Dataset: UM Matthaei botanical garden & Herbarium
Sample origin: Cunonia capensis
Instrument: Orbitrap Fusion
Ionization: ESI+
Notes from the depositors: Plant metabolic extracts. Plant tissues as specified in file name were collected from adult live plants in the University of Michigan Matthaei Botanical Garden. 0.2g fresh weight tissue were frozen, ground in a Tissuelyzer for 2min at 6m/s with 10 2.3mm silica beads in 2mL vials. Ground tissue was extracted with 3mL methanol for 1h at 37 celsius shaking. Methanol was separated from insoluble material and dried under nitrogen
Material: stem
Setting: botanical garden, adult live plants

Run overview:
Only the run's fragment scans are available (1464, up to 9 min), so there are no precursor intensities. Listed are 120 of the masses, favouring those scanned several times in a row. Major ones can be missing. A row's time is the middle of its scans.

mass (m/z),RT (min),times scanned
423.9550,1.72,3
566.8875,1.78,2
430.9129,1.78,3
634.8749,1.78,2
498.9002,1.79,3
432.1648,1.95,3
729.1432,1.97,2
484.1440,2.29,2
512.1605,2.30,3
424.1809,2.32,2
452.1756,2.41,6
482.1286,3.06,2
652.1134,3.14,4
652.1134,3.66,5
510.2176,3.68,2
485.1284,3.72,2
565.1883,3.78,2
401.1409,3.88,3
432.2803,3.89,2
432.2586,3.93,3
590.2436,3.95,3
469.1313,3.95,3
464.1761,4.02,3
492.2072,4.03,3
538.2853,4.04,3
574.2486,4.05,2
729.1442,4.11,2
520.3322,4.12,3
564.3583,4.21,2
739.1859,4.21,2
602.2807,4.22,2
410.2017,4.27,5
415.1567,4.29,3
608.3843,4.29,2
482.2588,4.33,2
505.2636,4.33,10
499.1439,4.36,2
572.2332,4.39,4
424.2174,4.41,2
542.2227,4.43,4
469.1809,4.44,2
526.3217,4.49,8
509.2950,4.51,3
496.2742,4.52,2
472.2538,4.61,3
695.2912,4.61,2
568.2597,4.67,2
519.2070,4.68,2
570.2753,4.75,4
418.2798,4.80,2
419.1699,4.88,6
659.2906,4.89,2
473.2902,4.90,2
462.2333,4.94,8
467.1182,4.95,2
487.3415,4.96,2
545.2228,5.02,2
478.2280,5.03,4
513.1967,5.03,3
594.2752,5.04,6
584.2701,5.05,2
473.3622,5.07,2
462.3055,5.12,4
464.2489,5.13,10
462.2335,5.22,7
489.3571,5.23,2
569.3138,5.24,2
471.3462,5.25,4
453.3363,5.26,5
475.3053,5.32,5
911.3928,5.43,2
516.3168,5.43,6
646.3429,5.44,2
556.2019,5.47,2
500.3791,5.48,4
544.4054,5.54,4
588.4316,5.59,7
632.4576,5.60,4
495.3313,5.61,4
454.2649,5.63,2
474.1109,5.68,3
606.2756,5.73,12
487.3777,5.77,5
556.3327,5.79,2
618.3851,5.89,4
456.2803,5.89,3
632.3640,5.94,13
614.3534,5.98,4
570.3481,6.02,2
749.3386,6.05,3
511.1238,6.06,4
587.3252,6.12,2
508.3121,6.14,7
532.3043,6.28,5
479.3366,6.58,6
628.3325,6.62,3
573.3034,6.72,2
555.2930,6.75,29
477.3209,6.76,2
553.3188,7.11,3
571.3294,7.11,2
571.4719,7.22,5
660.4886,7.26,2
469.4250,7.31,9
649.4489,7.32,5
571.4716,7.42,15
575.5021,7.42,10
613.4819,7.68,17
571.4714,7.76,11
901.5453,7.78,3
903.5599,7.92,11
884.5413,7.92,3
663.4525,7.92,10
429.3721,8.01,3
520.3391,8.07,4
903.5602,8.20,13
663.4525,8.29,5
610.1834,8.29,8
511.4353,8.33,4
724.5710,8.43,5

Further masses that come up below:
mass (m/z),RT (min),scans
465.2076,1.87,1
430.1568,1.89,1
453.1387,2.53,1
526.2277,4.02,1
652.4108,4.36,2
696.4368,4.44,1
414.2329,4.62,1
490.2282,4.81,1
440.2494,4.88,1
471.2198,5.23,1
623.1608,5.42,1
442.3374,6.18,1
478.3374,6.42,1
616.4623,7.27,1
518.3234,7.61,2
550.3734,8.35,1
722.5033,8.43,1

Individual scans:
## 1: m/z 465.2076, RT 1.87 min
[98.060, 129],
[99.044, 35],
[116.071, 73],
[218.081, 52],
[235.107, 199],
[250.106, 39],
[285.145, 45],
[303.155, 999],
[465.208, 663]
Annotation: Tentatively COC1=C(NC(CCC(N)=O)COC2OC(CO)C(O)C(O)C2O)CC(O)(CO)CC1=O or a related isomer (C19H32N2O11, [M+H]+). Confidence 0.51.
Assigned peaks: m/z 98.060 C5H8NO+; m/z 116.071 C5H10NO2+; m/z 218.081 C12H12NO3+; m/z 235.107 C12H15N2O3+; m/z 285.145 C13H21N2O5+ loss of C6H12O6; m/z 303.155 C13H23N2O6+ loss of C6H10O5; m/z 465.208 precursor
Chance of each structure for C19H32N2O11 [M+H]+: COC1=C(NC(CCC(N)=O)COC2OC(CO)C(O)C(O)C2O)CC(O)(CO)CC1=O 38%; COC1=C(NC(CCC(N)=O)COC2C(CO)OC(O)C(O)C2O)CC(O)(CO)CC1=O 18%; COC1=C(NC(CO)CCC(N)=O)CC(CO)(OC2C(CO)OC(O)C(O)C2O)CC1=O 3%; none of these 41%

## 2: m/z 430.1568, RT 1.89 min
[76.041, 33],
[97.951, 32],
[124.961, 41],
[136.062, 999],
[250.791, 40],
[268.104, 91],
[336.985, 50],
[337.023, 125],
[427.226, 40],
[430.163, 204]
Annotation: Tentatively Nc1ncnc2c1ncn2C1OC(CO)C(OC2OC(CO)C(O)C(O)C2O)C1O or a related isomer (C16H23N5O9, [M+H]+). Confidence 0.51. Class: Purine nucleosides. A better scan would help confirm this.
Assigned peaks: m/z 136.062 C5H6N5+; m/z 268.104 C10H14N5O4+ loss of C6H10O5
Chance of each structure for C16H23N5O9 [M+H]+: Nc1ncnc2c1ncn2C1OC(CO)C(OC2OC(CO)C(O)C(O)C2O)C1O 22%; Nc1ncnc2c1ncn2C1OC(COC2OC(CO)C(O)C(O)C2O)C(O)C1O (in silico) 6%; none of these 72%

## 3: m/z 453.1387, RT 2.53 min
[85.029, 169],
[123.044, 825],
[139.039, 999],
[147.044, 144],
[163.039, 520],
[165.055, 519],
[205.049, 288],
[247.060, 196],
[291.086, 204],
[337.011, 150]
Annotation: Tentatively Catechin 7-O-glucopyranoside, OCC1OC(Oc2cc(O)c3c(c2)OC(c2ccc(O)c(O)c2)C(O)C3)C(O)C(O)C1O or a related isomer (C21H24O11, [M+H]+). Confidence 0.52. Class: Flavonoids.
Assigned peaks: m/z 85.029 C4H5O2+; m/z 123.044 C7H7O2+; m/z 139.039 C7H7O3+; m/z 147.044 C9H7O2+; m/z 163.039 C9H7O3+; m/z 165.055 C9H9O3+; m/z 205.049 C11H9O4+; m/z 247.060 C13H11O5+; m/z 291.086 C15H15O6+ loss of C6H10O5
Chance of each structure for C21H24O11 [M+H]+: Catechin 7-O-glucopyranoside, OCC1OC(Oc2cc(O)c3c(c2)OC(c2ccc(O)c(O)c2)C(O)C3)C(O)C(O)C1O 9%; Catechin-5-O-glucoside, OCC1OC(Oc2cc(O)cc3c2CC(O)C(c2ccc(O)c(O)c2)O3)C(O)C(O)C1O 5%; none of these 86%

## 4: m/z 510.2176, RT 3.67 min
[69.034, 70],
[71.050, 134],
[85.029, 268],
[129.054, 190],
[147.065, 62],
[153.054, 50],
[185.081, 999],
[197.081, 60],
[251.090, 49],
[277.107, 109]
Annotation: Tentatively COc1cc(OC2OC(CO)C(O)C(O)C2OC2OC(C)C(O)C(O)C2O)cc(OC)c1OC or a related isomer (C21H32O13, [M+NH4]+). Confidence 0.52.
Assigned peaks: m/z 69.034 C4H5O+; m/z 71.050 C4H7O+; m/z 85.029 C4H5O2+; m/z 129.054 C6H9O3+; m/z 147.065 C6H11O4+; m/z 153.054 C8H9O3+; m/z 185.081 C9H13O4+; m/z 197.081 C10H13O4+; m/z 277.107 C15H17O5+

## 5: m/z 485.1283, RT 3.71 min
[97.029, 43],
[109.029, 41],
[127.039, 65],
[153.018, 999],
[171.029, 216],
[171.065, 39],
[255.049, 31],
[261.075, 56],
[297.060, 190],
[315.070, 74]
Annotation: Tentatively COc1cc(O)cc(OC)c1OC1OC(COC(=O)c2cc(O)c(O)c(O)c2)C(O)C(O)C1O or a related isomer (C21H24O13, [M+H]+). Confidence 0.53. Class: Organooxygen compounds.
Assigned peaks: m/z 97.029 C5H5O2+; m/z 109.029 C6H5O2+; m/z 127.039 C6H7O3+; m/z 153.018 C7H5O4+; m/z 171.029 C7H7O5+; m/z 261.075 C14H13O5+; m/z 297.060 C13H13O8+ loss of C8H12O5; m/z 315.070 C13H15O9+ loss of C8H10O4

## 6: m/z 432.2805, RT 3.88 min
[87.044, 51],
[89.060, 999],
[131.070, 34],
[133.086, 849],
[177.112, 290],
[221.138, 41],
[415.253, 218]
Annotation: [M+NH4]+ of C18H38O10, probably Nonaethylene glycol, OCCOCCOCCOCCOCCOCCOCCOCCOCCO. Confidence 0.88. Class: Organooxygen compounds.
Assigned peaks: m/z 87.044 C4H7O2+; m/z 89.060 C4H9O2+; m/z 133.086 C6H13O3+; m/z 177.112 C8H17O4+; m/z 221.138 C10H21O5+; m/z 415.253 C18H39O10+ loss of NH3
Chance of each structure for C18H38O10 [M+NH4]+: Nonaethylene glycol, OCCOCCOCCOCCOCCOCCOCCOCCOCCO 88%; none of these 12%

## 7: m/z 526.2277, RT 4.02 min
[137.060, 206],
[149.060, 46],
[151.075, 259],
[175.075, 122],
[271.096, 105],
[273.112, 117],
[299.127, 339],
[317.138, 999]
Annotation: Tentatively 4,7'-Epoxy-3'-methoxy-4',5,9,9'-lignanetetrol 9'-glucoside, COc1cc(C2Oc3c(O)cc(CCCO)cc3C2COC2OC(CO)C(O)C(O)C2O)ccc1O or a related isomer (C25H32O11, [M+NH4]+). Confidence 0.52. Class: 2-arylbenzofuran flavonoids.
Assigned peaks: m/z 137.060 C8H9O2+; m/z 149.060 C9H9O2+; m/z 151.075 C9H11O2+; m/z 175.075 C11H11O2+; m/z 271.096 C16H15O4+; m/z 273.112 C16H17O4+; m/z 299.127 C18H19O4+; m/z 317.138 C18H21O5+
Chance of each structure for C25H32O11 [M+NH4]+: 4,7'-Epoxy-3'-methoxy-4',5,9,9'-lignanetetrol 9'-glucoside, COc1cc(C2Oc3c(O)cc(CCCO)cc3C2COC2OC(CO)C(O)C(O)C2O)ccc1O 28%; Massonianoside D, COc1cc(C2Oc3c(O)cc(CCCO)cc3C2CO)ccc1OC1OC(CO)C(O)C(O)C1O 4%; none of these 68%

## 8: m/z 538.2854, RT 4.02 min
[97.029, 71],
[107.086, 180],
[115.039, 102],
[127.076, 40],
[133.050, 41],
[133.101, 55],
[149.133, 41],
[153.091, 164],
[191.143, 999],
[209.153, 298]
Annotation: C24H40O12, [M+NH4]+, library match (level 2). SMILES CC(C=CC1(O)C(C)CC(=O)CC1(C)C)OC1OC(COC2OCC(O)C(O)C2O)C(O)C(O)C1O Stereochemistry is not determined. (Lipids and lipid-like molecules / Fatty Acyls).
Assigned peaks: m/z 97.029 C5H5O2+; m/z 107.086 C8H11+; m/z 115.039 C5H7O3+; m/z 127.076 C7H11O2+; m/z 133.050 C5H9O4+; m/z 133.101 C10H13+; m/z 149.133 C11H17+; m/z 153.091 C9H13O2+; m/z 191.143 C13H19O+; m/z 209.153 C13H21O2+

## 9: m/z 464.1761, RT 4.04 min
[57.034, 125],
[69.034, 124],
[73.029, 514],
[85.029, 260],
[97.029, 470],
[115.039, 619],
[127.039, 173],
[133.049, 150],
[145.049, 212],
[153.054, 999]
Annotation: Gaultherin, C19H26O12, [M+NH4]+, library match (level 2). SMILES COC(=O)c1ccccc1OC1OC(COC2OCC(O)C(O)C2O)C(O)C(O)C1O No standard was run, so an isomer is possible. (Organooxygen compounds).
Assigned peaks: m/z 57.034 C3H5O+; m/z 69.034 C4H5O+; m/z 73.029 C3H5O2+; m/z 85.029 C4H5O2+; m/z 97.029 C5H5O2+; m/z 115.039 C5H7O3+; m/z 127.039 C6H7O3+; m/z 133.049 C5H9O4+; m/z 145.049 C6H9O4+; m/z 153.054 C8H9O3+

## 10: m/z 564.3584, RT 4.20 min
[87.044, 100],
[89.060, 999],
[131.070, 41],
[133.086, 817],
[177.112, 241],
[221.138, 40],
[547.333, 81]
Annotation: C24H50O13, seen as [M+NH4]+. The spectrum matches dodecaethylene glycol, OCCOCCOCCOCCOCCOCCOCCOCCOCCOCCOCCOCCO (MSI level 2). Belongs to Organic oxygen compounds / Organooxygen compounds.
Assigned peaks: m/z 87.044 C4H7O2+; m/z 89.060 C4H9O2+; m/z 131.070 C6H11O3+; m/z 133.086 C6H13O3+; m/z 177.112 C8H17O4+; m/z 221.138 C10H21O5+; m/z 547.333 C24H51O13+ loss of NH3

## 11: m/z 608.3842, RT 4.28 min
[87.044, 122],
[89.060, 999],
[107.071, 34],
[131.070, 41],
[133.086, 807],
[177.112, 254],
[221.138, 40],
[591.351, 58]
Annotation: Formula C26H54O14, ion [M+NH4]+. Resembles HO-PEG13-OH (OCCOCCOCCOCCOCCOCCOCCOCCOCCOCCOCCOCCOCCO) but not peak for peak; possibly an isomer.
Assigned peaks: m/z 87.044 C4H7O2+; m/z 89.060 C4H9O2+; m/z 133.086 C6H13O3+; m/z 177.112 C8H17O4+; m/z 221.138 C10H21O5+

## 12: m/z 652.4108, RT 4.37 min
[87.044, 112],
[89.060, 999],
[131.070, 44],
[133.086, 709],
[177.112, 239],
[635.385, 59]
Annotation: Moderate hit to HO-PEG14-OH, OCCOCCOCCOCCOCCOCCOCCOCCOCCOCCOCCOCCOCCOCCO; C28H58O15 as [M+NH4]+. The formula is firmer than the structure.
Assigned peaks: m/z 87.044 C4H7O2+; m/z 89.060 C4H9O2+; m/z 131.070 C6H11O3+; m/z 133.086 C6H13O3+; m/z 177.112 C8H17O4+; m/z 635.385 C28H59O15+ loss of NH3

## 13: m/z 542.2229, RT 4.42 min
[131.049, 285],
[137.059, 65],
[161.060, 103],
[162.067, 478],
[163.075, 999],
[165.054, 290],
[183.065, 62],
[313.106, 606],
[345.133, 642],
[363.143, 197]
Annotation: Tentatively COc1cc(C2Oc3cc(CCCO)cc(OC4OC(CO)C(O)C(O)C4O)c3OC2CO)ccc1O or a related isomer (C25H32O12, [M+NH4]+). Confidence 0.51. Class: Lignan glycosides.
Assigned peaks: m/z 131.049 C9H7O+; m/z 137.059 C8H9O2+; m/z 161.060 C10H9O2+; m/z 162.067 C10H10O2+•; m/z 163.075 C10H11O2+; m/z 165.054 C9H9O3+; m/z 183.065 C9H11O4+; m/z 345.133 C19H21O6+ loss of C6H15NO6; m/z 363.143 C19H23O7+ loss of C6H13NO5
Chance of each structure for C25H32O12 [M+NH4]+: COc1cc(C2Oc3cc(CCCO)cc(OC4OC(CO)C(O)C(O)C4O)c3OC2CO)ccc1O 24%; COc1cc(C2Oc3cc(CCCO)cc(O)c3OC2CO)ccc1OC1OC(CO)C(O)C(O)C1O 4%; none of these 72%

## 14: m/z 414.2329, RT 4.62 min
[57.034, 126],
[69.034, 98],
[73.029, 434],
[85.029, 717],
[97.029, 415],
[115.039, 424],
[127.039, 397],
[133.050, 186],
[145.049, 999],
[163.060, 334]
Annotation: Tentatively hexyl 6-O-pentopyranosylhexopyranoside, CCCCCCOC1OC(COC2OCC(O)C(O)C2O)C(O)C(O)C1O or a related isomer (C17H32O10, [M+NH4]+). Confidence 0.53. Class: Fatty Acyls.
Assigned peaks: m/z 57.034 C3H5O+; m/z 69.034 C4H5O+; m/z 73.029 C3H5O2+; m/z 85.029 C4H5O2+; m/z 97.029 C5H5O2+; m/z 115.039 C5H7O3+; m/z 127.039 C6H7O3+; m/z 133.050 C5H9O4+; m/z 145.049 C6H9O4+; m/z 163.060 C6H11O5+
Chance of each structure for C17H32O10 [M+NH4]+: hexyl 6-O-pentopyranosylhexopyranoside, CCCCCCOC1OC(COC2OCC(O)C(O)C2O)C(O)C(O)C1O 42%; 1-Hexanol arabinosylglucoside, CCCCCCOC1OC(COC2OC(CO)C(O)C2O)C(O)C(O)C1O 9%; none of these 49%

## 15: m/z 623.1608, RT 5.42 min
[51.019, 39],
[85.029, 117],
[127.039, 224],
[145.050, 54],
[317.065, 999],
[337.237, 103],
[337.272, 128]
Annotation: Tentatively COc1cc(-c2oc3cc(O)cc(O)c3c(=O)c2OC2OC(COC(=O)CC(C)(O)CC(=O)O)C(O)C(O)C2O)ccc1O or a related isomer (C28H30O16, [M+H]+). Confidence 0.52.
Assigned peaks: m/z 85.029 C4H5O2+; m/z 127.039 C6H7O3+; m/z 145.050 C6H9O4+; m/z 317.065 C16H13O7+
Chance of each structure for C28H30O16 [M+H]+: COc1cc(-c2oc3cc(O)cc(O)c3c(=O)c2OC2OC(COC(=O)CC(C)(O)CC(=O)O)C(O)C(O)C2O)ccc1O 19%; none of these 81%

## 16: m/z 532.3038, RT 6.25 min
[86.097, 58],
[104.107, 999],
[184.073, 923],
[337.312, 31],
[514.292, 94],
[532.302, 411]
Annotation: Likely the lipid PC 18:3 (C26H46NO8P, [M+H]+). Confidence 0.74.
Assigned peaks: m/z 86.097 C5H12N+; m/z 104.107 C5H14NO+; m/z 184.073 C5H15NO4P+; m/z 514.292 C26H45NO7P+ loss of H2O; m/z 532.302 precursor

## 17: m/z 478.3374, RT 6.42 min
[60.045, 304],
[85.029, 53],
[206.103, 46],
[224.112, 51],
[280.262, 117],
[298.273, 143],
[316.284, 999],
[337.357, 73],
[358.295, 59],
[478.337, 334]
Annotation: Tentatively the lipid HexCer 18:0;O2 (C24H47NO8, [M+H]+). Confidence 0.62.
Assigned peaks: m/z 60.045 C2H6NO+; m/z 85.029 C4H5O2+; m/z 206.103 C8H16NO5+; m/z 224.112 C8H18NO6+; m/z 298.273 C18H36NO2+ loss of C6H12O6; m/z 316.284 C18H38NO3+ loss of C6H10O5; m/z 358.295 C20H40NO4+ loss of C4H8O4; m/z 478.337 precursor

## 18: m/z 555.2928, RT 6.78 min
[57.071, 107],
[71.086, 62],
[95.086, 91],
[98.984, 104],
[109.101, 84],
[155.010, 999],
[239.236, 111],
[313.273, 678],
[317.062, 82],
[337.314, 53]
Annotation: Likely the lipid LPI 16:0 (C25H49O12P, [M+H-H2O]+). Confidence 0.72.
Assigned peaks: m/z 57.071 C4H9+; m/z 71.086 C5H11+; m/z 95.086 C7H11+; m/z 98.984 H4O4P+; m/z 109.101 C8H13+; m/z 155.010 C3H8O5P+; m/z 239.236 C16H31O+; m/z 313.273 C19H37O3+

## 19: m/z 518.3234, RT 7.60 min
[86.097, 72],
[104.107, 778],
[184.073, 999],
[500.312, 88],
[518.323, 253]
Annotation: lysophosphatidylcholine; LPC 18:3; C26H48NO7P; [M+H]+.
Assigned peaks: m/z 86.097 C5H12N+; m/z 104.107 C5H14NO+; m/z 184.073 C5H15NO4P+; m/z 500.312 C26H47NO6P+ loss of H2O; m/z 518.323 precursor

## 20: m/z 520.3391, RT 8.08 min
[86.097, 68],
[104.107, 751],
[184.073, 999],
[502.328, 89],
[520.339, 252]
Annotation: LPC 18:2, C26H50NO7P, [M+H]+; lysophosphatidylcholine by its class-specific fragments.
Assigned peaks: m/z 86.097 C5H12N+; m/z 104.107 C5H14NO+; m/z 184.073 C5H15NO4P+; m/z 502.328 C26H49NO6P+ loss of H2O; m/z 520.339 precursor

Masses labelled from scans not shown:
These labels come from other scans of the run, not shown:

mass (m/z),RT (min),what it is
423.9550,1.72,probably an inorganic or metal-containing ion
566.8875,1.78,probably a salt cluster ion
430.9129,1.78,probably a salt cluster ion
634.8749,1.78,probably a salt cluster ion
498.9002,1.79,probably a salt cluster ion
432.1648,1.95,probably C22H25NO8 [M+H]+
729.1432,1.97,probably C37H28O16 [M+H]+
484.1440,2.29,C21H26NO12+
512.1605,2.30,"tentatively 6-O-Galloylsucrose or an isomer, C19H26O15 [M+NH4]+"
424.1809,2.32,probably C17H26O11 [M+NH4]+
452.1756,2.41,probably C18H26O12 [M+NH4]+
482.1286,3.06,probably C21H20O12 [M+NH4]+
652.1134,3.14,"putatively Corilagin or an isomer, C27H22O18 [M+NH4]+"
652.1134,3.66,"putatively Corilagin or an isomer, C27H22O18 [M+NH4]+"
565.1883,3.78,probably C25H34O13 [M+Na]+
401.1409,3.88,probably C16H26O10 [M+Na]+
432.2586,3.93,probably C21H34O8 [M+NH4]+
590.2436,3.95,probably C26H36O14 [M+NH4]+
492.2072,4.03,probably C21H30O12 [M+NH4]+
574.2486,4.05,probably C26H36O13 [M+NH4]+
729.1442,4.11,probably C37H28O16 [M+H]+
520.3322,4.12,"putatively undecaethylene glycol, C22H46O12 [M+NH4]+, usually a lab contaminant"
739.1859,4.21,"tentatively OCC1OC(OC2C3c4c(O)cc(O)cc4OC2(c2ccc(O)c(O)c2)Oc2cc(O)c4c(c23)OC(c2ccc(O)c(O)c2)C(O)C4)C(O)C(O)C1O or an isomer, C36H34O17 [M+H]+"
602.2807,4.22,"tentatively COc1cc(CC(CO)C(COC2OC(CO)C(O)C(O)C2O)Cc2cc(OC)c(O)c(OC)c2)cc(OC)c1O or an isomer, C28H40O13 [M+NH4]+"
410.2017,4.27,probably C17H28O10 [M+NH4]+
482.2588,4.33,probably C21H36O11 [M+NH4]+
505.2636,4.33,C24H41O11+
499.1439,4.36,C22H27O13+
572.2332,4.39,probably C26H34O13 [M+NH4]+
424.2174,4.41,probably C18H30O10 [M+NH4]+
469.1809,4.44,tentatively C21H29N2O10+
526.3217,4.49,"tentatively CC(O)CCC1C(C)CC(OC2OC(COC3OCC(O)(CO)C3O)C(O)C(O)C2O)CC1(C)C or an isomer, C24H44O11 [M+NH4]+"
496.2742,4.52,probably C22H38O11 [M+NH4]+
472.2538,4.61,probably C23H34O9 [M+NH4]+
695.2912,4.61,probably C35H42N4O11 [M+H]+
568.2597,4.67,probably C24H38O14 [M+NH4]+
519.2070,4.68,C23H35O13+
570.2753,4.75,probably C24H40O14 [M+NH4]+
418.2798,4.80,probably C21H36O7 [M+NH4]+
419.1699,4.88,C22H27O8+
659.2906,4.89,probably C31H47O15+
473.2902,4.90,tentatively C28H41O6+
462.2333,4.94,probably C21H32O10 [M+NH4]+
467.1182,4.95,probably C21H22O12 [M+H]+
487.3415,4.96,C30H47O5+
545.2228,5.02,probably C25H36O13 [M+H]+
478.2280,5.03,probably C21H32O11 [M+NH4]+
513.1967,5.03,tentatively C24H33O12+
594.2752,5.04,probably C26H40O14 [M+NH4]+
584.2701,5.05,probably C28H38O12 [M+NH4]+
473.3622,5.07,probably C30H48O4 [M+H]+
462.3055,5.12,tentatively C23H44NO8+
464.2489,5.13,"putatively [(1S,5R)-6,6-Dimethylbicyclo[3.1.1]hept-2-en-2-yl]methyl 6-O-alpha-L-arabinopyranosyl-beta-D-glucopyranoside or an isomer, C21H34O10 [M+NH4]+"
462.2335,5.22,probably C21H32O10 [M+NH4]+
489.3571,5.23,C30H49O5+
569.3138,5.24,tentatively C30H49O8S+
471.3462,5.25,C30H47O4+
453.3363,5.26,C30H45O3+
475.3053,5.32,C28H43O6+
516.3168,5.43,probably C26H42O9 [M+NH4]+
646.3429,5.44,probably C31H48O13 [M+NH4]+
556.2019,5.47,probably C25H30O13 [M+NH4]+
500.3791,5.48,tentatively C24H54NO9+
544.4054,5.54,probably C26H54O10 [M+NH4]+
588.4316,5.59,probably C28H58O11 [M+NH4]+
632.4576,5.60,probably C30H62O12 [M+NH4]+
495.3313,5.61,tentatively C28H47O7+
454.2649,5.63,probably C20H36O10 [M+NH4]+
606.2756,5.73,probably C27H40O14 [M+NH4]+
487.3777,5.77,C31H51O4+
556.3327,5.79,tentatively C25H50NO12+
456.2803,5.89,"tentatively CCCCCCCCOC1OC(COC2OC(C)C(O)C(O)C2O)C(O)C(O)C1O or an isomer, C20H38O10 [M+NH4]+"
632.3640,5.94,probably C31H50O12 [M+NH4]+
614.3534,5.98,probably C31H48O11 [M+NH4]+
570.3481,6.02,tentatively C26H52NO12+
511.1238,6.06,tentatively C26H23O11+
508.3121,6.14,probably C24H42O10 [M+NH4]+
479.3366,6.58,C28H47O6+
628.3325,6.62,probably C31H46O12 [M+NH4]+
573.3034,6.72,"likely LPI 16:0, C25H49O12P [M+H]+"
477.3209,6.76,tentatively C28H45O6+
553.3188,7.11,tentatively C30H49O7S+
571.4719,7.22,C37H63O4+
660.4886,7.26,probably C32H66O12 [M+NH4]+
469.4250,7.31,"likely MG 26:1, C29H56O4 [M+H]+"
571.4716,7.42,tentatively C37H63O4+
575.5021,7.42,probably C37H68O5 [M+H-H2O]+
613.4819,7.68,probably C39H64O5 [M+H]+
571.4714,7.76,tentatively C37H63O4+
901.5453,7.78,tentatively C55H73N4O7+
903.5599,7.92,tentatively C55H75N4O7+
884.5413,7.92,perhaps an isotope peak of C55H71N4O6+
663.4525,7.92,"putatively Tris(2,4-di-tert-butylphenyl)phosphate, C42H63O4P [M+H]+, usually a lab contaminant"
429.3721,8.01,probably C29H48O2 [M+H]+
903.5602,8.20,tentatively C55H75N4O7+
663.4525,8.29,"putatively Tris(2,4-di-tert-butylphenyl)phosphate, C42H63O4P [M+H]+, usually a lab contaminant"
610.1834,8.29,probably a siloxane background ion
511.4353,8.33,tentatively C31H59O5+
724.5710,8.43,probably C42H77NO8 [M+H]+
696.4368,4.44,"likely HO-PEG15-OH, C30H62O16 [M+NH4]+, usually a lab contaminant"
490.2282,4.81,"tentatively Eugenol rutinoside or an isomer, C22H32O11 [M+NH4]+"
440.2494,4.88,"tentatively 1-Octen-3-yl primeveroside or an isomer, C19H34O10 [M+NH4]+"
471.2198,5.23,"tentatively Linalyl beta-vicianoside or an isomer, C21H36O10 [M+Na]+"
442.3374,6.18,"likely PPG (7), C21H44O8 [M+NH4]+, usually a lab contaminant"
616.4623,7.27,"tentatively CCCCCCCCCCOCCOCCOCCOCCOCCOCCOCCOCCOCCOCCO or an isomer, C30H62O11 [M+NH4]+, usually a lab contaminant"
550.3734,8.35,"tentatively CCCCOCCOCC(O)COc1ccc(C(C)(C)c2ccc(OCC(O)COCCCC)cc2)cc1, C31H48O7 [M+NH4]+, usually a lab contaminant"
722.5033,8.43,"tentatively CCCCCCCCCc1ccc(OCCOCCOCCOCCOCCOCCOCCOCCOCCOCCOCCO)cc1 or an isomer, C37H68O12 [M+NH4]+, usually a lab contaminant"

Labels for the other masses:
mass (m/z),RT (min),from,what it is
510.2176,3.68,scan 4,"tentatively COc1cc(OC2OC(CO)C(O)C(O)C2OC2OC(C)C(O)C(O)C2O)cc(OC)c1OC or an isomer, C21H32O13 [M+NH4]+"
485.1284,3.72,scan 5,"tentatively COc1cc(O)cc(OC)c1OC1OC(COC(=O)c2cc(O)c(O)c(O)c2)C(O)C(O)C1O or an isomer, C21H24O13 [M+H]+"
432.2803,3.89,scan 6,"likely Nonaethylene glycol, C18H38O10 [M+NH4]+, usually a lab contaminant"
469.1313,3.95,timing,probably [M+Na]+ of the molecule that gives 464.1761 (putatively Gaultherin or an isomer)
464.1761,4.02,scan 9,"putatively Gaultherin or an isomer, C19H26O12 [M+NH4]+"
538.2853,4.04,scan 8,"putatively CC(C=CC1(O)C(C)CC(=O)CC1(C)C)OC1OC(COC2OCC(O)C(O)C2O)C(O)C(O)C1O or an isomer, C24H40O12 [M+NH4]+"
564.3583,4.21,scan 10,"putatively dodecaethylene glycol, C24H50O13 [M+NH4]+, usually a lab contaminant"
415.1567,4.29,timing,probably [M+Na]+ of the molecule that gives 410.2017 (C17H28O10)
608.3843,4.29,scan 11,"tentatively HO-PEG13-OH or an isomer, C26H54O14 [M+NH4]+, usually a lab contaminant"
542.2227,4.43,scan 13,"tentatively COc1cc(C2Oc3cc(CCCO)cc(OC4OC(CO)C(O)C(O)C4O)c3OC2CO)ccc1O or an isomer, C25H32O12 [M+NH4]+"
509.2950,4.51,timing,probably [M+H]+ of the molecule that gives 526.3217 (C24H44O11)
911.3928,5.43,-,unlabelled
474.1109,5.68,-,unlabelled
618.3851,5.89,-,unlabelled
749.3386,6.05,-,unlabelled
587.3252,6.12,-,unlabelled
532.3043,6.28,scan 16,"likely PC 18:3, C26H46NO8P [M+H]+"
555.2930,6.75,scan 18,"likely LPI 16:0, C25H49O12P [M+H-H2O]+"
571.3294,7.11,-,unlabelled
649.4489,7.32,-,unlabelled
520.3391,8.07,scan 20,"LPC 18:2, C26H50NO7P [M+H]+"
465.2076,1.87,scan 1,"tentatively COC1=C(NC(CCC(N)=O)COC2OC(CO)C(O)C(O)C2O)CC(O)(CO)CC1=O or an isomer, C19H32N2O11 [M+H]+"
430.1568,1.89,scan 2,"tentatively Nc1ncnc2c1ncn2C1OC(CO)C(OC2OC(CO)C(O)C(O)C2O)C1O or an isomer, C16H23N5O9 [M+H]+"
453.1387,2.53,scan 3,"tentatively Catechin 7-O-glucopyranoside or an isomer, C21H24O11 [M+H]+"
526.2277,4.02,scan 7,"tentatively 4,7'-Epoxy-3'-methoxy-4',5,9,9'-lignanetetrol 9'-glucoside or an isomer, C25H32O11 [M+NH4]+"
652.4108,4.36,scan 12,"tentatively HO-PEG14-OH or an isomer, C28H58O15 [M+NH4]+, usually a lab contaminant"
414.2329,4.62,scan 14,"tentatively hexyl 6-O-pentopyranosylhexopyranoside or an isomer, C17H32O10 [M+NH4]+"
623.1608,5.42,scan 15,"tentatively COc1cc(-c2oc3cc(O)cc(O)c3c(=O)c2OC2OC(COC(=O)CC(C)(O)CC(=O)O)C(O)C(O)C2O)ccc1O or an isomer, C28H30O16 [M+H]+"
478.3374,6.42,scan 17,"tentatively HexCer 18:0;O2, C24H47NO8 [M+H]+"
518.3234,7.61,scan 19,"LPC 18:3, C26H48NO7P [M+H]+"

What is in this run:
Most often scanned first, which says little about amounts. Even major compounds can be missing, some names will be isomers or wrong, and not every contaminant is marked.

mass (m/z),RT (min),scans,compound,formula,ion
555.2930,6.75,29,likely LPI 16:0,C25H49O12P,[M+H-H2O]+
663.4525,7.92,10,"putatively Tris(2,4-di-tert-butylphenyl)phosphate, usually a lab contaminant",C42H63O4P,[M+H]+
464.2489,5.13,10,"putatively [(1S,5R)-6,6-Dimethylbicyclo[3.1.1]hept-2-en-2-yl]methyl 6-O-alpha-L-arabinopyranosyl-beta-D-glucopyranoside or an isomer",C21H34O10,[M+NH4]+
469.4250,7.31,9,likely MG 26:1,C29H56O4,[M+H]+
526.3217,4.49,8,tentatively CC(O)CCC1C(C)CC(OC2OC(COC3OCC(O)(CO)C3O)C(O)C(O)C2O)CC1(C)C or an isomer,C24H44O11,[M+NH4]+
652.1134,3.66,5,putatively Corilagin or an isomer,C27H22O18,[M+NH4]+
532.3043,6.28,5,likely PC 18:3,C26H46NO8P,[M+H]+
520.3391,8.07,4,LPC 18:2,C26H50NO7P,[M+H]+
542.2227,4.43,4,tentatively COc1cc(C2Oc3cc(CCCO)cc(OC4OC(CO)C(O)C(O)C4O)c3OC2CO)ccc1O or an isomer,C25H32O12,[M+NH4]+
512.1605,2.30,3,tentatively 6-O-Galloylsucrose or an isomer,C19H26O15,[M+NH4]+
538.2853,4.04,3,putatively CC(C=CC1(O)C(C)CC(=O)CC1(C)C)OC1OC(COC2OCC(O)C(O)C2O)C(O)C(O)C1O or an isomer,C24H40O12,[M+NH4]+
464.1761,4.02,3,putatively Gaultherin or an isomer,C19H26O12,[M+NH4]+
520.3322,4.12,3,"putatively undecaethylene glycol, usually a lab contaminant",C22H46O12,[M+NH4]+
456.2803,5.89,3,tentatively CCCCCCCCOC1OC(COC2OC(C)C(O)C(O)C2O)C(O)C(O)C1O or an isomer,C20H38O10,[M+NH4]+
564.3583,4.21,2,"putatively dodecaethylene glycol, usually a lab contaminant",C24H50O13,[M+NH4]+
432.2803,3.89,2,"likely Nonaethylene glycol, usually a lab contaminant",C18H38O10,[M+NH4]+
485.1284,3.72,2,tentatively COc1cc(O)cc(OC)c1OC1OC(COC(=O)c2cc(O)c(O)c(O)c2)C(O)C(O)C1O or an isomer,C21H24O13,[M+H]+
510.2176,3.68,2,tentatively COc1cc(OC2OC(CO)C(O)C(O)C2OC2OC(C)C(O)C(O)C2O)cc(OC)c1OC or an isomer,C21H32O13,[M+NH4]+
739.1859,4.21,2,tentatively OCC1OC(OC2C3c4c(O)cc(O)cc4OC2(c2ccc(O)c(O)c2)Oc2cc(O)c4c(c23)OC(c2ccc(O)c(O)c2)C(O)C4)C(O)C(O)C1O or an isomer,C36H34O17,[M+H]+
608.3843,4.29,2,"tentatively HO-PEG13-OH or an isomer, usually a lab contaminant",C26H54O14,[M+NH4]+
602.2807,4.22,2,tentatively COc1cc(CC(CO)C(COC2OC(CO)C(O)C(O)C2O)Cc2cc(OC)c(O)c(OC)c2)cc(OC)c1O or an isomer,C28H40O13,[M+NH4]+
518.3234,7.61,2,LPC 18:3,C26H48NO7P,[M+H]+
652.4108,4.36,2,"tentatively HO-PEG14-OH or an isomer, usually a lab contaminant",C28H58O15,[M+NH4]+
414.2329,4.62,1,tentatively hexyl 6-O-pentopyranosylhexopyranoside or an isomer,C17H32O10,[M+NH4]+
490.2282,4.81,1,tentatively Eugenol rutinoside or an isomer,C22H32O11,[M+NH4]+
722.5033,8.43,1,"tentatively CCCCCCCCCc1ccc(OCCOCCOCCOCCOCCOCCOCCOCCOCCOCCOCCO)cc1 or an isomer, usually a lab contaminant",C37H68O12,[M+NH4]+
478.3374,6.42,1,tentatively HexCer 18:0;O2,C24H47NO8,[M+H]+
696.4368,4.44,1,"likely HO-PEG15-OH, usually a lab contaminant",C30H62O16,[M+NH4]+
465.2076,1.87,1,tentatively COC1=C(NC(CCC(N)=O)COC2OC(CO)C(O)C(O)C2O)CC(O)(CO)CC1=O or an isomer,C19H32N2O11,[M+H]+
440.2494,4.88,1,tentatively 1-Octen-3-yl primeveroside or an isomer,C19H34O10,[M+NH4]+
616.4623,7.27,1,"tentatively CCCCCCCCCCOCCOCCOCCOCCOCCOCCOCCOCCOCCOCCO or an isomer, usually a lab contaminant",C30H62O11,[M+NH4]+
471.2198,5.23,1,tentatively Linalyl beta-vicianoside or an isomer,C21H36O10,[M+Na]+
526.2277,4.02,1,"tentatively 4,7'-Epoxy-3'-methoxy-4',5,9,9'-lignanetetrol 9'-glucoside or an isomer",C25H32O11,[M+NH4]+
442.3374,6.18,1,"likely PPG (7), usually a lab contaminant",C21H44O8,[M+NH4]+
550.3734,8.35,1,"tentatively CCCCOCCOCC(O)COc1ccc(C(C)(C)c2ccc(OCC(O)COCCCC)cc2)cc1, usually a lab contaminant",C31H48O7,[M+NH4]+
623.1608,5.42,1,tentatively COc1cc(-c2oc3cc(O)cc(O)c3c(=O)c2OC2OC(COC(=O)CC(C)(O)CC(=O)O)C(O)C(O)C2O)ccc1O or an isomer,C28H30O16,[M+H]+
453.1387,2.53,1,tentatively Catechin 7-O-glucopyranoside or an isomer,C21H24O11,[M+H]+
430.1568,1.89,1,tentatively Nc1ncnc2c1ncn2C1OC(CO)C(OC2OC(CO)C(O)C(O)C2O)C1O or an isomer,C16H23N5O9,[M+H]+